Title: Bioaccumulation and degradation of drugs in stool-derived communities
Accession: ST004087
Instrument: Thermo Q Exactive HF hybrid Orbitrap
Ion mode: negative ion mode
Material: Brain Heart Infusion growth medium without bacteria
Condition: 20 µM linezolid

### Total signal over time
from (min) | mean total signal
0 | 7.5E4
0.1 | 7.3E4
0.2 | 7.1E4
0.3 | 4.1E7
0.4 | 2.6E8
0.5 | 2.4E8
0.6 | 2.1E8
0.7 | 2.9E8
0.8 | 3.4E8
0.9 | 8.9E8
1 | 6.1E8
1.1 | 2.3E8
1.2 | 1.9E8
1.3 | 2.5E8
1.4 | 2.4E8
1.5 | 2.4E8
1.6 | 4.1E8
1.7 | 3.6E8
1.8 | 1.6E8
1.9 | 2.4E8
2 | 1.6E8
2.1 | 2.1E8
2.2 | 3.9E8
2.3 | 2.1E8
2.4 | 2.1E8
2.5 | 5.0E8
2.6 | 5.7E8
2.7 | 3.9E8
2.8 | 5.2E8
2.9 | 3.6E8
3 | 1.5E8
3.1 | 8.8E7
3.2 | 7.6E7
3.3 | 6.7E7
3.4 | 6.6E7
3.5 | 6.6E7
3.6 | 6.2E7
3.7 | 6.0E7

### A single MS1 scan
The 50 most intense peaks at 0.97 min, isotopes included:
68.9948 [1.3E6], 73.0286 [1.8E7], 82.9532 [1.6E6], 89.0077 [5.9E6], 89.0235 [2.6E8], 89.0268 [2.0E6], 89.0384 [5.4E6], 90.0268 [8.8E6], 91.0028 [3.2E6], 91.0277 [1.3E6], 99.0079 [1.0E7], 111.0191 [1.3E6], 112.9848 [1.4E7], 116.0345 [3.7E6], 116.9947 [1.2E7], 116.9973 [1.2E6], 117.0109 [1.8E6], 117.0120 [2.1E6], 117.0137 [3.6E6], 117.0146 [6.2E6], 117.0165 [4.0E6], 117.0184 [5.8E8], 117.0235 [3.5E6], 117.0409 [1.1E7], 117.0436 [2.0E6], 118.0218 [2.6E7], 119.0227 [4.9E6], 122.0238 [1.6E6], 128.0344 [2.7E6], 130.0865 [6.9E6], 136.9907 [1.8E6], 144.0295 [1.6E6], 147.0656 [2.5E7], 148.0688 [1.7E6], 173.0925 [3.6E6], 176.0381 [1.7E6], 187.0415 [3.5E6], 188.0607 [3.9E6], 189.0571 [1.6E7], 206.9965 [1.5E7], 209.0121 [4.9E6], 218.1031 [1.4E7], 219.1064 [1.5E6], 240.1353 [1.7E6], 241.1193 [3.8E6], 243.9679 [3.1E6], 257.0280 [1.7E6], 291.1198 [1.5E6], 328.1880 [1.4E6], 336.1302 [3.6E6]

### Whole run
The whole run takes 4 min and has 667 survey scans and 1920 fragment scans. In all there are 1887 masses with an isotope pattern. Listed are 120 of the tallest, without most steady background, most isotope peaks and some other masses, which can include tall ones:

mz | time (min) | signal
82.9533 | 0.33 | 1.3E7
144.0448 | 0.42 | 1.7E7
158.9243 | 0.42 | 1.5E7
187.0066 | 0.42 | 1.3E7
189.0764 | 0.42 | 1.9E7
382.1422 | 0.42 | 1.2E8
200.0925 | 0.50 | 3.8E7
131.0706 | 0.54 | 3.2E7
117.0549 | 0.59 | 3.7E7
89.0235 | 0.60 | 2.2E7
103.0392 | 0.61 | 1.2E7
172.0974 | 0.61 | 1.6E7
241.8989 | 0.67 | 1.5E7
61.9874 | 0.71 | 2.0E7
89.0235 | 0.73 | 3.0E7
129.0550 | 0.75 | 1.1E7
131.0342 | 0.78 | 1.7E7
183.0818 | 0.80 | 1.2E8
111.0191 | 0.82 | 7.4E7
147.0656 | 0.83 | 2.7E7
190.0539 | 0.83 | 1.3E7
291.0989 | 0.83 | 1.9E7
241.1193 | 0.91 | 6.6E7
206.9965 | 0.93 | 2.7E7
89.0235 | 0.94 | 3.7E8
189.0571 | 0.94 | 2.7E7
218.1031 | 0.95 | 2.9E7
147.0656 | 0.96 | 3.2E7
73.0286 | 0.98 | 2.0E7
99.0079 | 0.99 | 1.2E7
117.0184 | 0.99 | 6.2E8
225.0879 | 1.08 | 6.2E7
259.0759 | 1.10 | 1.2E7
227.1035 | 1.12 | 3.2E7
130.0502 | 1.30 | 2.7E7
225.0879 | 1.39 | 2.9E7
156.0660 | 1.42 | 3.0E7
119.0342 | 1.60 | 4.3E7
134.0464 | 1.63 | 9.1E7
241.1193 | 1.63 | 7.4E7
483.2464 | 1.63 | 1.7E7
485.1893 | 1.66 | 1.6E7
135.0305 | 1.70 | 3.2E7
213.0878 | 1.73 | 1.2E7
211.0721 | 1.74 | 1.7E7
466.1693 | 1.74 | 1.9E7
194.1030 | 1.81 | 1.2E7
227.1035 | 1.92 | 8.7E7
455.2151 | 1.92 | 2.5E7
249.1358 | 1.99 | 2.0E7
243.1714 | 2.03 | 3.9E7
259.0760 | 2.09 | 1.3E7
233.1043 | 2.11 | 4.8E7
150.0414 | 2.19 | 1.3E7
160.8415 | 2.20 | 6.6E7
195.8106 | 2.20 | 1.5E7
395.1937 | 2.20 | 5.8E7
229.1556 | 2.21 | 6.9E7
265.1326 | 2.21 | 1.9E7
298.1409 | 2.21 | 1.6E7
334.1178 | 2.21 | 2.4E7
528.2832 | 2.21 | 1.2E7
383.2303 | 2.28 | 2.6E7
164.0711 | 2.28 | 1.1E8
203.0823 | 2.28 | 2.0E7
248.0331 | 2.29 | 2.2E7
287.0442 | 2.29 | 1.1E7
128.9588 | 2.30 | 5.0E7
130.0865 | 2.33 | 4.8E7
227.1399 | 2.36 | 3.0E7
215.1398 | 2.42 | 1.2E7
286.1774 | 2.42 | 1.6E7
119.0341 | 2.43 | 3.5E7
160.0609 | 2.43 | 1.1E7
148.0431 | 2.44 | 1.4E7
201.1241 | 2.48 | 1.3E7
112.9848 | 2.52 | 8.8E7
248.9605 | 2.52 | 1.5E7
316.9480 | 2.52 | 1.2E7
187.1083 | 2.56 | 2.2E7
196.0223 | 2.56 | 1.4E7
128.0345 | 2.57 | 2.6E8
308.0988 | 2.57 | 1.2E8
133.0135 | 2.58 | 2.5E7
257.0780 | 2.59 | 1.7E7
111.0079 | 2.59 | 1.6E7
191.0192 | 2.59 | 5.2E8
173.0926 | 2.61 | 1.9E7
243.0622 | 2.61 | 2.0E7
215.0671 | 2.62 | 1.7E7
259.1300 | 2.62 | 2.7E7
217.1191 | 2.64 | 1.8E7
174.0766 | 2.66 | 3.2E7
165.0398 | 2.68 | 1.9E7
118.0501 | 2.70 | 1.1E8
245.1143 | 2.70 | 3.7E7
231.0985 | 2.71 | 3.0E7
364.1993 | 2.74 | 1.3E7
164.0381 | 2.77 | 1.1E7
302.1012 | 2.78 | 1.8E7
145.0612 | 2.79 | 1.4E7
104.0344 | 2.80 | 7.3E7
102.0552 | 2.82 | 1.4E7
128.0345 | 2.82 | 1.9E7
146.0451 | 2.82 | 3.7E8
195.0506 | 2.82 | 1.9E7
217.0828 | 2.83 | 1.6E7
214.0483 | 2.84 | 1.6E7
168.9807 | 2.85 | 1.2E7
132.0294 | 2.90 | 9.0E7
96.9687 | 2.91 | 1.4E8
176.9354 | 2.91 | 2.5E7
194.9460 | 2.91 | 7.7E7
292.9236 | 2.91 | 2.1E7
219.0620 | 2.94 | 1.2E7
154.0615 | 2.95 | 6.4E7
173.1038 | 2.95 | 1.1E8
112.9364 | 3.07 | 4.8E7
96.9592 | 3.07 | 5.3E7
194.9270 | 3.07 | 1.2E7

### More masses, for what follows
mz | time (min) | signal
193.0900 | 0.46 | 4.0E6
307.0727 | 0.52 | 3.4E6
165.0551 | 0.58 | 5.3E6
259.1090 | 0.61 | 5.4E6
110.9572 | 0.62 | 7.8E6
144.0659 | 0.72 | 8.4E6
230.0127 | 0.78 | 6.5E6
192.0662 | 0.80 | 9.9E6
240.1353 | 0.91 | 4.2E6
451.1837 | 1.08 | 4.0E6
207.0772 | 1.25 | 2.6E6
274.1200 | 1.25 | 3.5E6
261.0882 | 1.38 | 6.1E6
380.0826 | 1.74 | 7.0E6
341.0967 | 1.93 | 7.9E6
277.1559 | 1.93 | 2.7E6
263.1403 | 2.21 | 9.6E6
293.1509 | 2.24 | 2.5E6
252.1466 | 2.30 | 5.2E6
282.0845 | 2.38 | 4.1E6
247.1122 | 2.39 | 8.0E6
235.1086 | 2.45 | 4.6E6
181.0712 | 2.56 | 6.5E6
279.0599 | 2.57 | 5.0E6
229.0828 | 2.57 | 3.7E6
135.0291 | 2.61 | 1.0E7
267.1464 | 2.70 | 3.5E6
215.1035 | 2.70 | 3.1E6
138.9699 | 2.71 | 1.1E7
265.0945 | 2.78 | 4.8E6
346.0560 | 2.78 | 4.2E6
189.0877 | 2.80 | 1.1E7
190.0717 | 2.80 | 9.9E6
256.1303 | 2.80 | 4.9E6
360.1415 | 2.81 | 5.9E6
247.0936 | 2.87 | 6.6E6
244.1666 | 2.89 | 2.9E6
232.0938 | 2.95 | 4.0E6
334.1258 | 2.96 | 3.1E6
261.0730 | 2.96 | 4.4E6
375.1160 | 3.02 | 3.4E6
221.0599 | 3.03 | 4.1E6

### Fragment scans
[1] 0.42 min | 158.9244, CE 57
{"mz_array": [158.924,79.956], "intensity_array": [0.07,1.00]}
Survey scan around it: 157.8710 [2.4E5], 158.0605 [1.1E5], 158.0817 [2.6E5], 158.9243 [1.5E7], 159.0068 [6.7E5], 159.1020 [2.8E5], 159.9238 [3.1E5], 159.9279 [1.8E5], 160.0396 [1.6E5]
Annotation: [M-H]- of CH4O3S3, probably (sulfodisulfanyl)methane, CSSS(=O)(=O)O.
Candidates for CH4O3S3 [M-H]-, with the chance of each: 0.74 (sulfodisulfanyl)methane, CSSS(=O)(=O)O; 0.26 other

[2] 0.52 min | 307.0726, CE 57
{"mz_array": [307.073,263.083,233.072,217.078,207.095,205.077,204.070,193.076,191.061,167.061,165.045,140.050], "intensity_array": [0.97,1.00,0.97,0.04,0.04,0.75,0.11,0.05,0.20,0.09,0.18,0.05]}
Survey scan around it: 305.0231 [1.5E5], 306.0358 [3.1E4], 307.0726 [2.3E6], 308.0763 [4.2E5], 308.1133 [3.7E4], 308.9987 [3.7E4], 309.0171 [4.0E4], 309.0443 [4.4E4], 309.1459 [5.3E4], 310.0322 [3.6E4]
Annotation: [M-H]- of C17H12N2O4, probably Flazin, O=C(O)c1cc2c([nH]c3ccccc32)c(-c2ccc(CO)o2)n1. Likely class: Harmala alkaloids.
Assigned peaks: 307.073 C17H11N2O4- precursor; 263.083 C16H11N2O2-; 233.072 C15H9N2O-; 217.078 C15H9N2-; 205.077 C14H9N2-; 193.076 C13H9N2-; 191.061 C13H7N2-; 167.061 C11H7N2-; 140.050 C10H6N-
Candidates for C17H12N2O4 [M-H]-, with the chance of each: 0.75 Flazin, O=C(O)c1cc2c([nH]c3ccccc32)c(-c2ccc(CO)o2)n1; 0.25 other

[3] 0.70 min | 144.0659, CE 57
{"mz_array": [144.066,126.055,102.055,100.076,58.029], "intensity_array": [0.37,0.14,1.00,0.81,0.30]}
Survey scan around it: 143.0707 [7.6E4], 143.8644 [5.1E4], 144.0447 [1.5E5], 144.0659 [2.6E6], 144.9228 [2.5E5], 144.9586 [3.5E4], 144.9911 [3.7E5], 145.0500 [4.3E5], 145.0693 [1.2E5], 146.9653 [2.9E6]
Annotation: [M-H]- of C6H11NO3, probably 4-acetamidobutanoate, CC(=O)NCCCC(=O)O. Likely class: Carboxylic acids and derivatives.
Assigned peaks: 144.066 C6H10NO3- precursor; 126.055 C6H8NO2-; 102.055 C4H8NO2-; 100.076 C5H10NO-; 58.029 C2H4NO-
Candidates for C6H11NO3 [M-H]-, with the chance of each: 0.89 4-acetamidobutanoate, CC(=O)NCCCC(=O)O; 0.11 other

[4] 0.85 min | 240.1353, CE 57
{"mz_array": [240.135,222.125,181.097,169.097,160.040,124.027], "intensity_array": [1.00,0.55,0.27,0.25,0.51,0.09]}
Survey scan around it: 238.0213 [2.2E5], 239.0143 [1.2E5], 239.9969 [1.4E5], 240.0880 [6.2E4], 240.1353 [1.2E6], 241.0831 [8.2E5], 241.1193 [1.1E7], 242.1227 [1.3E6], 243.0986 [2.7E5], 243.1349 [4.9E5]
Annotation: [M-H]- of C11H19N3O3; a weak lead is CC(C)CC1NC(=O)C(CCC(N)=O)NC1=O or something close to it. Likely class: Carboxylic acids and derivatives.
Assigned peaks: 240.135 C11H18N3O3- precursor; 222.125 C11H16N3O2-; 181.097 C9H13N2O2-; 169.097 C8H13N2O2-

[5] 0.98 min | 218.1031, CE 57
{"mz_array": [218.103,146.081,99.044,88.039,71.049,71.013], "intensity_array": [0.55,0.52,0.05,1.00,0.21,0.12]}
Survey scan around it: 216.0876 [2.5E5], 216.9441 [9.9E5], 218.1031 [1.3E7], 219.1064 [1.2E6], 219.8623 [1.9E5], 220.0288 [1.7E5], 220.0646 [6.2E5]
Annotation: Putatively pantothenic acid (C9H17NO5, [M-H]-): CC(C)(CO)C(O)C(=O)NCCC(=O)O. (Organic oxygen compounds > Organooxygen compounds).
Assigned peaks: 218.103 C9H16NO5- precursor; 146.081 C6H12NO3- (piece *NC(=O)C(O)C(C)(C)CO); 99.044 C5H7O2-; 88.039 C3H6NO2-; 71.049 C4H7O- (piece *C(C)(C)CO); 71.013 C3H3O2-

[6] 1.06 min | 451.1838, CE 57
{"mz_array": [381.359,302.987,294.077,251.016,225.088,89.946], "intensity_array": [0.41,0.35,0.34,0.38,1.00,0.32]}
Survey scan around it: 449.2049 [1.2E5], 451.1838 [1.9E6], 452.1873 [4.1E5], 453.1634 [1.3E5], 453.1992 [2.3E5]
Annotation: [2M-H]- of C10H14N2O4; a weak lead is Cyclo(Pro-Glu), O=C(O)CCC1NC(=O)C2CCCN2C1=O or something close to it. Likely class: Carboxylic acids and derivatives. Another ion of the same compound would help confirm this.
Assigned peaks: 294.077 C17H12NO4-; 225.088 C10H13N2O4-

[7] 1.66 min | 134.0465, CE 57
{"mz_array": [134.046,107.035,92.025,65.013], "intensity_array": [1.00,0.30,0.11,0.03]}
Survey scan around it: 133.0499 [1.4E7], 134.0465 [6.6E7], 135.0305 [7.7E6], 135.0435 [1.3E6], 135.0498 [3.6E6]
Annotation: [M-H]- of C5H5N5; best candidate, uncertain: Adenine, Nc1nc[nH]c2ncnc1-2. This scan alone may not settle the call.
Assigned peaks: 134.046 C5H4N5- precursor; 107.035 C4H3N4-; 92.025 C4H2N3-; 65.013 C3HN2-
Candidates for C5H5N5 [M-H]-, with the chance of each: 0.61 Adenine, Nc1nc[nH]c2ncnc1-2; 0.39 other

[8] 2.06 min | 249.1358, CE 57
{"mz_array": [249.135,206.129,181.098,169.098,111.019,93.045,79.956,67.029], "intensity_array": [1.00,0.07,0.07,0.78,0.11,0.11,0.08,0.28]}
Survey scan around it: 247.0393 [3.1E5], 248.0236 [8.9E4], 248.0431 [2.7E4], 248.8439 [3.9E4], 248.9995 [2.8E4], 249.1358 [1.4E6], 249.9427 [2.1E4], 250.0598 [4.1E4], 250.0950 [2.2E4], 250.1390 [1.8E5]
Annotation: [M-H]- of C12H18N4O2; a weak lead is Cyclo(histidyl-leucyl), CC(C)CC1NC(=O)C(Cc2cnc[nH]2)NC1=O or something close to it. Likely class: Carboxylic acids and derivatives.
Assigned peaks: 249.135 C12H17N4O2- precursor; 206.129 C11H16N3O-; 181.098 C9H13N2O2-; 169.098 C8H13N2O2-; 111.019 C4H3N2O2-; 93.045 C5H5N2-; 67.029 C3H3N2-

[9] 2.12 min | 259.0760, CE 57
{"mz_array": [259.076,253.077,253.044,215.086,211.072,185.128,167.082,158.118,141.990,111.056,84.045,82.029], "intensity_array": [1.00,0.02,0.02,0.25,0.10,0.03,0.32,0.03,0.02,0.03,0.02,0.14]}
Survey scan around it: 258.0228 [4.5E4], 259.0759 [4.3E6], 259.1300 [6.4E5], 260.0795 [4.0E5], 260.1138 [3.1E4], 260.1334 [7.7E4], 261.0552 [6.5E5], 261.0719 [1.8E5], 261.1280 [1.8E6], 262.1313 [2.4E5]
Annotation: Likely PyroGlu-Met, CSCCC(NC(=O)C1CCC(=O)N1)C(=O)O or a close isomer (C10H16N2O4S, [M-H]-). Likely class: Carboxylic acids and derivatives.
Assigned peaks: 259.076 C10H15N2O4S- precursor; 215.086 C9H15N2O2S-; 211.072 C9H11N2O4-; 167.082 C8H11N2O2-; 111.056 C5H7N2O-; 84.045 C4H6NO-; 82.029 C4H4NO-

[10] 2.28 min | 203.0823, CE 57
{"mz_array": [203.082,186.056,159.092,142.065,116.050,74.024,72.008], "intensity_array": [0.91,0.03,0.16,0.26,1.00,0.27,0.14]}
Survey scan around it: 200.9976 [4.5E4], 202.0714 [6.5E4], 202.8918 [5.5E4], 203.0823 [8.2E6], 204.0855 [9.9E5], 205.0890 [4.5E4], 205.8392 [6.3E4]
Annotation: Tryptophan, C11H12N2O2, [M-H]-, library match (level 2). SMILES c1ccc2[nH]cc(CC(N)C(=O)O)c2c1. (Organoheterocyclic compounds > Indoles and derivatives).
Assigned peaks: 203.082 C11H11N2O2- precursor; 186.056 C11H8NO2-; 159.092 C10H11N2-; 142.065 C10H8N-; 116.050 C8H6N- (piece *c1c[nH]c2ccccc12); 74.024 C2H4NO2- glycinate; 72.008 C2H2NO2-

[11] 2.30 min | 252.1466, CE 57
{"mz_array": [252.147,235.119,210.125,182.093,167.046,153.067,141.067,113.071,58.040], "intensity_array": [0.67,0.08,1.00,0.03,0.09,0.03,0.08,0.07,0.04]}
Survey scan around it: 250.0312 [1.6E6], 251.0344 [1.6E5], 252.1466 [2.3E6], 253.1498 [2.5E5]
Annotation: [M-H]- of C11H19N5O2; a weak lead is Verpacamide A, NC(N)=NCCCC1NC(=O)C2CCCN2C1=O or something close to it. Likely class: Carboxylic acids and derivatives.
Assigned peaks: 252.147 C11H18N5O2- precursor; 235.119 C11H15N4O2-; 210.125 C10H16N3O2-; 141.067 C6H9N2O2-; 113.071 C5H9N2O-

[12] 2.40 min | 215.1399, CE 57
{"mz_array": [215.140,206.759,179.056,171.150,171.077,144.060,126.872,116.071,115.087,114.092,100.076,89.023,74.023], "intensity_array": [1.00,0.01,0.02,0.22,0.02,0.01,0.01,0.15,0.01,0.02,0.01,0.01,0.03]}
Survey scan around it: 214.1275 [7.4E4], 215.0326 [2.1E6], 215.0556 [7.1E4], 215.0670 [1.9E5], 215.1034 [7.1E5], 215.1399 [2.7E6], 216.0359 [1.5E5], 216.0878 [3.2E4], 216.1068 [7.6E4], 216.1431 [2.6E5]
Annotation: [M-H]- of C10H20N2O3; a weak lead is Valylvaline, CC(C)C(N)C(=O)NC(C(=O)O)C(C)C or something close to it. Likely class: Carboxylic acids and derivatives. The spectrum may be mixed.
Assigned peaks: 215.140 C10H19N2O3- precursor; 171.150 C9H19N2O-; 171.077 C7H11N2O3-; 116.071 C5H10NO2-; 115.087 C5H11N2O-; 114.092 C6H12NO-; 100.076 C5H10NO-; 89.023 C3H5O3-; 74.023 C2H4NO2-

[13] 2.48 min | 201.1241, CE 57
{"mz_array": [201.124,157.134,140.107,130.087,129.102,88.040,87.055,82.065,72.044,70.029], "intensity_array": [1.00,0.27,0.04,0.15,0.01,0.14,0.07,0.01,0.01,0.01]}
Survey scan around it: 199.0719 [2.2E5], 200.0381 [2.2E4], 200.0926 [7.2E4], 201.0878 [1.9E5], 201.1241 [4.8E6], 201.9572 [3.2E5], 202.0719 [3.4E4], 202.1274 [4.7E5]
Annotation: C9H18N2O3, seen as [M-H]-. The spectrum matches Ala-Leu, N(C(=O)C(C)N)C(CC(C)C)C(=O)O (MSI level 2). Could also be Ala-Ile (CCC(C)C(NC(=O)C(C)N)C(=O)O). Compound class: Organic acids and derivatives > Carboxylic acids and derivatives.
Assigned peaks: 201.124 C9H17N2O3- precursor; 157.134 C8H17N2O-; 140.107 C8H14NO-; 130.087 C6H12NO2-; 87.055 C3H7N2O-; 70.029 C3H4NO-

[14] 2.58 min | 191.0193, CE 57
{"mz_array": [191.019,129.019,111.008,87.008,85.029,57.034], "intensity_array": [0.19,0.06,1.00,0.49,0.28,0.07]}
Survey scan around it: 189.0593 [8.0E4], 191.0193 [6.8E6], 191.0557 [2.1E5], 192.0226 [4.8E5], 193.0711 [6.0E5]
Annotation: Level 2: Citric acid | C6H8O7 | [M-H]- | OC(CC(=O)O)(CC(=O)O)C(=O)O. Class: Organic acids and derivatives > Carboxylic acids and derivatives.
Assigned peaks: 191.019 C6H7O7- precursor; 129.019 C5H5O4-; 111.008 C5H3O3-; 87.008 C3H3O3-; 85.029 C4H5O2-; 57.034 C3H5O-

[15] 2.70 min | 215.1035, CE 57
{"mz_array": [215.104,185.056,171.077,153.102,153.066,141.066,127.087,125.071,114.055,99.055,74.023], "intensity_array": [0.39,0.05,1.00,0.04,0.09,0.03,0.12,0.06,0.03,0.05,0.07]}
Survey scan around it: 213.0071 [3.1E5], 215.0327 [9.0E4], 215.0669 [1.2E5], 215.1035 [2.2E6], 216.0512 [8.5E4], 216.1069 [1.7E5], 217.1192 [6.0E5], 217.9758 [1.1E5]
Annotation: Likely prolylthreonine, CC(O)C(NC(=O)C1CCCN1)C(=O)O or a close isomer (C9H16N2O4, [M-H]-). Likely class: Carboxylic acids and derivatives.
Assigned peaks: 215.104 C9H15N2O4- precursor; 185.056 C7H9N2O4-; 171.077 C7H11N2O3-; 153.066 C7H9N2O2-; 127.087 C6H11N2O-; 125.071 C6H9N2O-; 99.055 C4H7N2O-; 74.023 C2H4NO2-

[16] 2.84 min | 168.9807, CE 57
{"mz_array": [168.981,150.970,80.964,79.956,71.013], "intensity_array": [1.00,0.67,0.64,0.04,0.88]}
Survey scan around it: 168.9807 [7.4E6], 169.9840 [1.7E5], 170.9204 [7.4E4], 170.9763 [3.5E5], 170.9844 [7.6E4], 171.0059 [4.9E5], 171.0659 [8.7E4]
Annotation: [M-H]- of C3H6O6S, probably 3-sulfolactic acid, O=C(O)C(O)CS(=O)(=O)O.
Assigned peaks: 168.981 C3H5O6S- precursor; 150.970 C3H3O5S-; 80.964 HO3S-; 71.013 C3H3O2-
Candidates for C3H6O6S [M-H]-, with the chance of each: 0.77 3-sulfolactic acid, O=C(O)C(O)CS(=O)(=O)O; 0.23 other

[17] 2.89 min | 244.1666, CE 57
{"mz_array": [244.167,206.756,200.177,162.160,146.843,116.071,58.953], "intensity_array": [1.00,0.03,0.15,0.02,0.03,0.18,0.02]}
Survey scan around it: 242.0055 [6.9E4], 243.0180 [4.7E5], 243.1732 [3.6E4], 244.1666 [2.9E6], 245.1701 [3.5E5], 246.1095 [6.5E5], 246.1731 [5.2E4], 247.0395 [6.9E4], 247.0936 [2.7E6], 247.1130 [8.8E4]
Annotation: [M-H]- of C11H23N3O3; a weak lead is Lysylvaline, CC(C)C(NC(=O)C(N)CCCCN)C(=O)O or something close to it. Likely class: Carboxylic acids and derivatives.
Assigned peaks: 244.167 C11H22N3O3- precursor; 200.177 C10H22N3O-; 162.160 C7H20N3O-; 116.071 C5H10NO2-

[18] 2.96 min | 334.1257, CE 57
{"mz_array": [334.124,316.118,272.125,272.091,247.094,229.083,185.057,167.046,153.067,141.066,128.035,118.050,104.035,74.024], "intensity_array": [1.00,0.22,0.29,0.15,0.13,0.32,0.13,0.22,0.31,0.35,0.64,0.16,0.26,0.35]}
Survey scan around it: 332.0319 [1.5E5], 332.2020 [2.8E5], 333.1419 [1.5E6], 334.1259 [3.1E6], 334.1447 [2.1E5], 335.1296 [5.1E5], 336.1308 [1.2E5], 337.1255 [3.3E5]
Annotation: [M-H]- of C12H21N3O8; a weak lead is Thr-Glu-Ser, CC(O)C(N)C(=O)NC(CCC(=O)O)C(=O)NC(CO)C(=O)O or something close to it. Likely class: Polypeptides.
Assigned peaks: 334.124 C12H20N3O8- precursor; 272.125 C11H18N3O5-; 229.083 C9H13N2O5-; 185.057 C7H9N2O4-; 167.046 C7H7N2O3-; 153.067 C7H9N2O2-; 141.066 C6H9N2O2-; 128.035 C5H6NO3-; 118.050 C4H8NO3-; 104.035 C3H6NO3-; 74.024 C2H4NO2-

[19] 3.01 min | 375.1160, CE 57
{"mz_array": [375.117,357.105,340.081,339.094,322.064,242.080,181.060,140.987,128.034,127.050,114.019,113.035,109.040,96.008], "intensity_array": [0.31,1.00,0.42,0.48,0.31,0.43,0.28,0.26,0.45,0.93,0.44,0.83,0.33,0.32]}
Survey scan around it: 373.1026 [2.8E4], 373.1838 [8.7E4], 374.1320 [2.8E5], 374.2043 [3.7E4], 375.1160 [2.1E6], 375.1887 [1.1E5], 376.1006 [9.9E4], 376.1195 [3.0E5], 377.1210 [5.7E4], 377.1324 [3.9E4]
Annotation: Likely Asp-Glu-Asn, NC(=O)CC(NC(=O)C(CCC(=O)O)NC(=O)C(N)CC(=O)O)C(=O)O or a close isomer (C13H20N4O9, [M-H]-). Likely class: Polypeptides.
Assigned peaks: 375.117 C13H19N4O9- precursor; 357.105 C13H17N4O8-; 339.094 C13H15N4O7-; 322.064 C13H12N3O7-; 181.060 C8H9N2O3-; 128.034 C5H6NO3-; 127.050 C5H7N2O2-; 114.019 C4H4NO3-; 113.035 C4H5N2O2-; 109.040 C5H5N2O-; 96.008 C4H2NO2-

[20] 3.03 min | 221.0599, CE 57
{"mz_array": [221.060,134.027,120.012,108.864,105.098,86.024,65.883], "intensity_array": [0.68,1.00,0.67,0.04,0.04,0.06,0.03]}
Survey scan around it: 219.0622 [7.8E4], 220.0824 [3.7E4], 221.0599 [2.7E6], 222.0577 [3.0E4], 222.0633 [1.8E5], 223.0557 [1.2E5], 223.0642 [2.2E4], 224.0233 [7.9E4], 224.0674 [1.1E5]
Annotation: C7H14N2O4S, seen as [M-H]-; assigned to Cystathionine, NC(CCSCC(N)C(=O)O)C(=O)O. Likely class: Carboxylic acids and derivatives.
Assigned peaks: 221.060 C7H13N2O4S- precursor; 134.027 C4H8NO2S-; 120.012 C3H6NO2S-; 86.024 C3H4NO2-
Candidates for C7H14N2O4S [M-H]-, with the chance of each: 0.96 Cystathionine, NC(CCSCC(N)C(=O)O)C(=O)O; 0.04 other

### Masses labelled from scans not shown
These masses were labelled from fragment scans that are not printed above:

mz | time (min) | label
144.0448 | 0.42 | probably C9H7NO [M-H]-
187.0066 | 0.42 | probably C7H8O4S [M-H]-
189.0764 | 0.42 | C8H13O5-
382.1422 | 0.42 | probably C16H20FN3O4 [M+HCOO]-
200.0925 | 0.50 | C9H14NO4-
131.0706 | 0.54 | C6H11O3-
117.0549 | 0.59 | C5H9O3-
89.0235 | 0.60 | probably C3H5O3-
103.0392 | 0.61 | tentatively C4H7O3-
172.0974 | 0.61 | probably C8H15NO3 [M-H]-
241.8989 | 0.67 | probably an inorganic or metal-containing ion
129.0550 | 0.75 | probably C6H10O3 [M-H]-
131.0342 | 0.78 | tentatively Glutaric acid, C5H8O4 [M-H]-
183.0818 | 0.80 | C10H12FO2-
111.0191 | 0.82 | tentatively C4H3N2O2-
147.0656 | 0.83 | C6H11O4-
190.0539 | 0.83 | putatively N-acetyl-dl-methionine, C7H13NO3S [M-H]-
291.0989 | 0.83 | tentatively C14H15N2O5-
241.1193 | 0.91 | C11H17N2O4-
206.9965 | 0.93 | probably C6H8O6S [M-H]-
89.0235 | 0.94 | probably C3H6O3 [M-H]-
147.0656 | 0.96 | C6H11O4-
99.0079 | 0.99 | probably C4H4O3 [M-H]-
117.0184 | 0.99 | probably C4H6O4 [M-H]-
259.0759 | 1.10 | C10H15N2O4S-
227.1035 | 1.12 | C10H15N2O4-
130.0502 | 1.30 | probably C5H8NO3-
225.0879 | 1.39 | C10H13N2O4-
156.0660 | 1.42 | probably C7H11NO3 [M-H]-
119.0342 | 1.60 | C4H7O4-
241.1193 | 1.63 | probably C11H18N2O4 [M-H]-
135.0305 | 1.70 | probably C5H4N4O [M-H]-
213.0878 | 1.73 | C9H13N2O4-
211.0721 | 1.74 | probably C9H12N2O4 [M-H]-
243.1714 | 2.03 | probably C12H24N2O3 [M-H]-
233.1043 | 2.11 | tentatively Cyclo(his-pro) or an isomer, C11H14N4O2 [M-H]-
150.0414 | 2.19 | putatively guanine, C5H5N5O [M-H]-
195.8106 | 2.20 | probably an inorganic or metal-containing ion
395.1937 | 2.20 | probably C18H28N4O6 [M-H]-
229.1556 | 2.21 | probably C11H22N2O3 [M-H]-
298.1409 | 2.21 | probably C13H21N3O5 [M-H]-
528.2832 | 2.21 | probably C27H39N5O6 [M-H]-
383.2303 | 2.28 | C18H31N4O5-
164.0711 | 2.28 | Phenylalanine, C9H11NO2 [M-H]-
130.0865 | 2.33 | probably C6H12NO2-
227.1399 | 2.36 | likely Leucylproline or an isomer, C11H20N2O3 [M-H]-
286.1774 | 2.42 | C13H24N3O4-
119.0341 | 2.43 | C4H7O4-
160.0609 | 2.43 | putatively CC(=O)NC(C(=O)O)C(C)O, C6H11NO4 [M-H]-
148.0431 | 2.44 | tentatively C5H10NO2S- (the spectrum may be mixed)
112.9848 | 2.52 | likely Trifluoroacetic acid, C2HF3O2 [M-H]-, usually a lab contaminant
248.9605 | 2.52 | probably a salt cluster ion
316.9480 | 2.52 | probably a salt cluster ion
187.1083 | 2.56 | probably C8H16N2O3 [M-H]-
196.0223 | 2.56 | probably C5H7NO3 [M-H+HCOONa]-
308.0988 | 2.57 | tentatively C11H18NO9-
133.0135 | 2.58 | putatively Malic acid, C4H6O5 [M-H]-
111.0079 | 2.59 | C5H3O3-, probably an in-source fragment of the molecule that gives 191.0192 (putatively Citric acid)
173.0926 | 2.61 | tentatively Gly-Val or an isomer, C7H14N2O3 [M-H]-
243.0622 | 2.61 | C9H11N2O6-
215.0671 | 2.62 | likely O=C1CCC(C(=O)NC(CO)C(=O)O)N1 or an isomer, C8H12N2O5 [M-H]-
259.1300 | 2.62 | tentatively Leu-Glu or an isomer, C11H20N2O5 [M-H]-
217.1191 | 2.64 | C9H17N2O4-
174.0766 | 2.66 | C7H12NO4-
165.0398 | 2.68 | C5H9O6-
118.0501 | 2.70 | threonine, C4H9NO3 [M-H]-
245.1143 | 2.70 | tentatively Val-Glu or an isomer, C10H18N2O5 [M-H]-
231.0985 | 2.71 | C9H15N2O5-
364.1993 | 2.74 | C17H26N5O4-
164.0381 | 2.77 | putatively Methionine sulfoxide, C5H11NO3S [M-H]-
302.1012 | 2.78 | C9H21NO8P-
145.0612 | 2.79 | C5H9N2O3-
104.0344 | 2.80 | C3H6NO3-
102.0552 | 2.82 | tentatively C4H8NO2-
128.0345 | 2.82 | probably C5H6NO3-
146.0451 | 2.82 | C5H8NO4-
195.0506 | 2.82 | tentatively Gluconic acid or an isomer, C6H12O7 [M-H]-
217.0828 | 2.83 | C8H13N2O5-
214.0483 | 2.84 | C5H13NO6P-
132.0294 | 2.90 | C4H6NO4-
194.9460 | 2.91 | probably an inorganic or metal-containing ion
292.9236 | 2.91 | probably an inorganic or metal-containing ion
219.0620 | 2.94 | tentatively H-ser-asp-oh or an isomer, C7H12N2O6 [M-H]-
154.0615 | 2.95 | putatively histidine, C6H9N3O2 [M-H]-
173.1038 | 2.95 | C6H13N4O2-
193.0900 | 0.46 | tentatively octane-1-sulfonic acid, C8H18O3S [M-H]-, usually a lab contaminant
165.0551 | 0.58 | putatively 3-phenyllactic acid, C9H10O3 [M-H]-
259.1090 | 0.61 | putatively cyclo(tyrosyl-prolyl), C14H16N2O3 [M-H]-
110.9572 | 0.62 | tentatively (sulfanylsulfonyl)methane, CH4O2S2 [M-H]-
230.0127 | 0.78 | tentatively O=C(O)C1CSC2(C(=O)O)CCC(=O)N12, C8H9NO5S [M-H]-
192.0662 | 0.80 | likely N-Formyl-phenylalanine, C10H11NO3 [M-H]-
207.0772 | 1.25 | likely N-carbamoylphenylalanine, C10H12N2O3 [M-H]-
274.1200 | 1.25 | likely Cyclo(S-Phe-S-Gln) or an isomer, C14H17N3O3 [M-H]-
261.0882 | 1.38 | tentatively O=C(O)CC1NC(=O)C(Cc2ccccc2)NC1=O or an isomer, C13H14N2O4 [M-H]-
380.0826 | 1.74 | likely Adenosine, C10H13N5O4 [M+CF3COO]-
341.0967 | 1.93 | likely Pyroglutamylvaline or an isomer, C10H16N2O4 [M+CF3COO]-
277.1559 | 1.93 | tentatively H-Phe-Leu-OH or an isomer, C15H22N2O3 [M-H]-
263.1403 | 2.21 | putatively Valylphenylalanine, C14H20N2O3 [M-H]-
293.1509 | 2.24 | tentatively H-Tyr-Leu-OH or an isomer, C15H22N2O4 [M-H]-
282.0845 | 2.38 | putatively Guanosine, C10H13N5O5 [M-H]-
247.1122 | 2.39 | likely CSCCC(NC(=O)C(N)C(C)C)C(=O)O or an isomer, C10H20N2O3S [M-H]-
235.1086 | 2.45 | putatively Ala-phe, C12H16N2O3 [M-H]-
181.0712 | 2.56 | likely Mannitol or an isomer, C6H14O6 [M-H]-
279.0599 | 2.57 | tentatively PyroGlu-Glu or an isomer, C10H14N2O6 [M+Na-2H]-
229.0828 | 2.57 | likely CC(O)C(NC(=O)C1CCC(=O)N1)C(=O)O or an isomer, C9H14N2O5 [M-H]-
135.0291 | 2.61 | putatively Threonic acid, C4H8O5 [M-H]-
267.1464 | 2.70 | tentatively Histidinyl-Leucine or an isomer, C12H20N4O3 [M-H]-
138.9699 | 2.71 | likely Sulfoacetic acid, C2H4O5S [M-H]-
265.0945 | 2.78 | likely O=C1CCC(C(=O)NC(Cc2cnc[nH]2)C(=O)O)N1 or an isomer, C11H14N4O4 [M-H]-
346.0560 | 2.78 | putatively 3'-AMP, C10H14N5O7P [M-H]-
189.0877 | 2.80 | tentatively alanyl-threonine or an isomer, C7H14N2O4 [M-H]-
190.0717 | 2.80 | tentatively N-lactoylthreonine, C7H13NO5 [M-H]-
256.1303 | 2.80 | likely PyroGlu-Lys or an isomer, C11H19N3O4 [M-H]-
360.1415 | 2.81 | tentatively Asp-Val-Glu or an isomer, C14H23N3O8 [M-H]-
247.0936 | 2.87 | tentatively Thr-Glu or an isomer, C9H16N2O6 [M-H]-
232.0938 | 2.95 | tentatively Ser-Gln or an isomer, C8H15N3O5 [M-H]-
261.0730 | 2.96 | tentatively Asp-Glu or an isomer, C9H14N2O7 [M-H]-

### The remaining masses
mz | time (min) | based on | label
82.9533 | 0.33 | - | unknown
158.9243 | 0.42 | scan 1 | likely (sulfodisulfanyl)methane, CH4O3S3 [M-H]-
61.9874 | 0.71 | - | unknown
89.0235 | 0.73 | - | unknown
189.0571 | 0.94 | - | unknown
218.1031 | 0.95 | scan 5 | putatively pantothenic acid, C9H17NO5 [M-H]-
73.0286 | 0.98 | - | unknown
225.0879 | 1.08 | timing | probably [M-H]- of the molecule that gives 451.1837 (tentatively Cyclo(Pro-Glu) or an isomer)
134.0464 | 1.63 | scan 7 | tentatively Adenine, C5H5N5 [M-H]-
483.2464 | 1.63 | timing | probably [2M-H]- of the molecule that gives 241.1193 (C11H18N2O4)
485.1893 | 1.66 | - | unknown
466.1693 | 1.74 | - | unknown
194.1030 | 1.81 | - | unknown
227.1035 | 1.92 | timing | probably [M-H]- of the molecule that gives 341.0967 (likely Pyroglutamylvaline or an isomer)
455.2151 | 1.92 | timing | probably [2M-H]- of the molecule that gives 341.0967 (likely Pyroglutamylvaline or an isomer)
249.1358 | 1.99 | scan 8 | tentatively Cyclo(histidyl-leucyl) or an isomer, C12H18N4O2 [M-H]-
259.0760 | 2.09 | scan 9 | likely PyroGlu-Met or an isomer, C10H16N2O4S [M-H]-
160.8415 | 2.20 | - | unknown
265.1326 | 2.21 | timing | probably [M+Cl]- of the molecule that gives 229.1556 (C11H22N2O3)
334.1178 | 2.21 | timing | probably [M+Cl]- of the molecule that gives 298.1409 (C13H21N3O5)
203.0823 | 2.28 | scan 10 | putatively Tryptophan, C11H12N2O2 [M-H]-
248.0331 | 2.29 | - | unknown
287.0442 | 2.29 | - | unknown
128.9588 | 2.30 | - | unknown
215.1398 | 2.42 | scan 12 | tentatively Valylvaline or an isomer, C10H20N2O3 [M-H]- (the spectrum may be mixed)
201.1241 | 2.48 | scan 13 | putatively Ala-Leu or an isomer, C9H18N2O3 [M-H]-
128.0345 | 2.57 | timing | probably [M-H]- of the molecule that gives 196.0223 (C5H7NO3)
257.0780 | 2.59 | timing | probably [M-H]- of the molecule that gives 279.0599 (tentatively PyroGlu-Glu or an isomer)
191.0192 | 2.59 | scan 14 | putatively Citric acid, C6H8O7 [M-H]-
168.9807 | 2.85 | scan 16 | likely 3-sulfolactic acid, C3H6O6S [M-H]-
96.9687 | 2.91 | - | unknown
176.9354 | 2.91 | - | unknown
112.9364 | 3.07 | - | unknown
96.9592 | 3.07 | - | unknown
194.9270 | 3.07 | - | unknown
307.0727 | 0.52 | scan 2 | likely Flazin, C17H12N2O4 [M-H]-
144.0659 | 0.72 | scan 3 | likely 4-acetamidobutanoate, C6H11NO3 [M-H]-
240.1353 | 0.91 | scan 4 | tentatively CC(C)CC1NC(=O)C(CCC(N)=O)NC1=O or an isomer, C11H19N3O3 [M-H]-
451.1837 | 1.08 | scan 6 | tentatively Cyclo(Pro-Glu) or an isomer, C10H14N2O4 [2M-H]-
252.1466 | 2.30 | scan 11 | tentatively Verpacamide A or an isomer, C11H19N5O2 [M-H]-
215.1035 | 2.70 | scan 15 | likely prolylthreonine or an isomer, C9H16N2O4 [M-H]-
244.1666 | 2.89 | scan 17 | tentatively Lysylvaline or an isomer, C11H23N3O3 [M-H]-
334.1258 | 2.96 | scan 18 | tentatively Thr-Glu-Ser or an isomer, C12H21N3O8 [M-H]-
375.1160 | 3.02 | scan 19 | likely Asp-Glu-Asn or an isomer, C13H20N4O9 [M-H]-
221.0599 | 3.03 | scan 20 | Cystathionine, C7H14N2O4S [M-H]-

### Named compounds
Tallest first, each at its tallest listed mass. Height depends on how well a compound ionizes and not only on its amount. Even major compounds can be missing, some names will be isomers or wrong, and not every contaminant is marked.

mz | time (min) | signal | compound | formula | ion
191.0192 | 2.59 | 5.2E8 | putatively Citric acid | C6H8O7 | [M-H]-
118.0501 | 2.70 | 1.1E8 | threonine | C4H9NO3 | [M-H]-
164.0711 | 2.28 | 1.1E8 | Phenylalanine | C9H11NO2 | [M-H]-
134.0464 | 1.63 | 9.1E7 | tentatively Adenine | C5H5N5 | [M-H]-
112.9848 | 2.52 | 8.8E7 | likely Trifluoroacetic acid, usually a lab contaminant | C2HF3O2 | [M-H]-
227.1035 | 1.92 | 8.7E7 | likely Pyroglutamylvaline or an isomer | C10H16N2O4 | probably [M-H]-
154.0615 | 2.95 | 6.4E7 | putatively histidine | C6H9N3O2 | [M-H]-
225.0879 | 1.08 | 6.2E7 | tentatively Cyclo(Pro-Glu) or an isomer | C10H14N2O4 | probably [M-H]-
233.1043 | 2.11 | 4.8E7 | tentatively Cyclo(his-pro) or an isomer | C11H14N4O2 | [M-H]-
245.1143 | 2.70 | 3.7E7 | tentatively Val-Glu or an isomer | C10H18N2O5 | [M-H]-
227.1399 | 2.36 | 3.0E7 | likely Leucylproline or an isomer | C11H20N2O3 | [M-H]-
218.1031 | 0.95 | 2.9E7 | putatively pantothenic acid | C9H17NO5 | [M-H]-
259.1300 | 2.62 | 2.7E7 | tentatively Leu-Glu or an isomer | C11H20N2O5 | [M-H]-
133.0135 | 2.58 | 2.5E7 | putatively Malic acid | C4H6O5 | [M-H]-
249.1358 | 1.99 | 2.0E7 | tentatively Cyclo(histidyl-leucyl) or an isomer | C12H18N4O2 | [M-H]-
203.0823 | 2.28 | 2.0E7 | putatively Tryptophan | C11H12N2O2 | [M-H]-
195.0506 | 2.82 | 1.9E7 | tentatively Gluconic acid or an isomer | C6H12O7 | [M-H]-
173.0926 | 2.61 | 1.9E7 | tentatively Gly-Val or an isomer | C7H14N2O3 | [M-H]-
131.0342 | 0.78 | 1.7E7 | tentatively Glutaric acid | C5H8O4 | [M-H]-
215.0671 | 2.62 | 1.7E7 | likely O=C1CCC(C(=O)NC(CO)C(=O)O)N1 or an isomer | C8H12N2O5 | [M-H]-
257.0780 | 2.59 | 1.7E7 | tentatively PyroGlu-Glu or an isomer | C10H14N2O6 | probably [M-H]-
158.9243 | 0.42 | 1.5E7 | likely (sulfodisulfanyl)methane | CH4O3S3 | [M-H]-
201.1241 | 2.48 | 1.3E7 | putatively Ala-Leu or an isomer | C9H18N2O3 | [M-H]-
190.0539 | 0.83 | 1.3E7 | putatively N-acetyl-dl-methionine | C7H13NO3S | [M-H]-
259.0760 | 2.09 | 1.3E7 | likely PyroGlu-Met or an isomer | C10H16N2O4S | [M-H]-
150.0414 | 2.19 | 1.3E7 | putatively guanine | C5H5N5O | [M-H]-
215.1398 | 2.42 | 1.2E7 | tentatively Valylvaline or an isomer (the spectrum may be mixed) | C10H20N2O3 | [M-H]-
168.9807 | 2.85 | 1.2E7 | likely 3-sulfolactic acid | C3H6O6S | [M-H]-
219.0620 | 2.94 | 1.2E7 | tentatively H-ser-asp-oh or an isomer | C7H12N2O6 | [M-H]-
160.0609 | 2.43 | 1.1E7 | putatively CC(=O)NC(C(=O)O)C(C)O | C6H11NO4 | [M-H]-
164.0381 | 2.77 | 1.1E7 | putatively Methionine sulfoxide | C5H11NO3S | [M-H]-
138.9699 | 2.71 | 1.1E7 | likely Sulfoacetic acid | C2H4O5S | [M-H]-
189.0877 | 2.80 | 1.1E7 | tentatively alanyl-threonine or an isomer | C7H14N2O4 | [M-H]-
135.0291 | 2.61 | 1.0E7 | putatively Threonic acid | C4H8O5 | [M-H]-
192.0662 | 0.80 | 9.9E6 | likely N-Formyl-phenylalanine | C10H11NO3 | [M-H]-
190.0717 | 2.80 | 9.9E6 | tentatively N-lactoylthreonine | C7H13NO5 | [M-H]-
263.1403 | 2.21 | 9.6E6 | putatively Valylphenylalanine | C14H20N2O3 | [M-H]-
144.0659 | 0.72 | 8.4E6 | likely 4-acetamidobutanoate | C6H11NO3 | [M-H]-
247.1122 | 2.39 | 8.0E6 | likely CSCCC(NC(=O)C(N)C(C)C)C(=O)O or an isomer | C10H20N2O3S | [M-H]-
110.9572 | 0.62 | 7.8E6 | tentatively (sulfanylsulfonyl)methane | CH4O2S2 | [M-H]-
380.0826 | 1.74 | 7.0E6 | likely Adenosine | C10H13N5O4 | [M+CF3COO]-
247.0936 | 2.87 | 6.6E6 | tentatively Thr-Glu or an isomer | C9H16N2O6 | [M-H]-
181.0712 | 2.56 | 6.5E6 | likely Mannitol or an isomer | C6H14O6 | [M-H]-
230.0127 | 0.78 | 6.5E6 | tentatively O=C(O)C1CSC2(C(=O)O)CCC(=O)N12 | C8H9NO5S | [M-H]-
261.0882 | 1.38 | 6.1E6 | tentatively O=C(O)CC1NC(=O)C(Cc2ccccc2)NC1=O or an isomer | C13H14N2O4 | [M-H]-
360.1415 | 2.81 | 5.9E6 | tentatively Asp-Val-Glu or an isomer | C14H23N3O8 | [M-H]-
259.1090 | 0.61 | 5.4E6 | putatively cyclo(tyrosyl-prolyl) | C14H16N2O3 | [M-H]-
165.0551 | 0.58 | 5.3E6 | putatively 3-phenyllactic acid | C9H10O3 | [M-H]-
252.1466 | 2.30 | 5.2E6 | tentatively Verpacamide A or an isomer | C11H19N5O2 | [M-H]-
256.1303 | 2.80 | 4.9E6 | likely PyroGlu-Lys or an isomer | C11H19N3O4 | [M-H]-
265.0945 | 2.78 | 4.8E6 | likely O=C1CCC(C(=O)NC(Cc2cnc[nH]2)C(=O)O)N1 or an isomer | C11H14N4O4 | [M-H]-
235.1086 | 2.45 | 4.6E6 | putatively Ala-phe | C12H16N2O3 | [M-H]-
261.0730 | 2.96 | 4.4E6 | tentatively Asp-Glu or an isomer | C9H14N2O7 | [M-H]-
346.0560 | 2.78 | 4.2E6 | putatively 3'-AMP | C10H14N5O7P | [M-H]-
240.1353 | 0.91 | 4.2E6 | tentatively CC(C)CC1NC(=O)C(CCC(N)=O)NC1=O or an isomer | C11H19N3O3 | [M-H]-
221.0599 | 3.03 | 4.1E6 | Cystathionine | C7H14N2O4S | [M-H]-
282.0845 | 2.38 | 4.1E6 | putatively Guanosine | C10H13N5O5 | [M-H]-
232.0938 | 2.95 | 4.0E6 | tentatively Ser-Gln or an isomer | C8H15N3O5 | [M-H]-
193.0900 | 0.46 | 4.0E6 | tentatively octane-1-sulfonic acid, usually a lab contaminant | C8H18O3S | [M-H]-
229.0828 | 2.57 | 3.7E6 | likely CC(O)C(NC(=O)C1CCC(=O)N1)C(=O)O or an isomer | C9H14N2O5 | [M-H]-
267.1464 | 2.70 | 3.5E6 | tentatively Histidinyl-Leucine or an isomer | C12H20N4O3 | [M-H]-
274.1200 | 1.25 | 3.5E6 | likely Cyclo(S-Phe-S-Gln) or an isomer | C14H17N3O3 | [M-H]-
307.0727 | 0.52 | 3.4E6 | likely Flazin | C17H12N2O4 | [M-H]-
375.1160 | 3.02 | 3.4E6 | likely Asp-Glu-Asn or an isomer | C13H20N4O9 | [M-H]-
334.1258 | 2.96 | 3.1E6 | tentatively Thr-Glu-Ser or an isomer | C12H21N3O8 | [M-H]-
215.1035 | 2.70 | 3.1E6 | likely prolylthreonine or an isomer | C9H16N2O4 | [M-H]-
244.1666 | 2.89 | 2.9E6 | tentatively Lysylvaline or an isomer | C11H23N3O3 | [M-H]-
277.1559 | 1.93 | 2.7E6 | tentatively H-Phe-Leu-OH or an isomer | C15H22N2O3 | [M-H]-
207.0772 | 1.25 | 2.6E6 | likely N-carbamoylphenylalanine | C10H12N2O3 | [M-H]-
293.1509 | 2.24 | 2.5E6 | tentatively H-Tyr-Leu-OH or an isomer | C15H22N2O4 | [M-H]-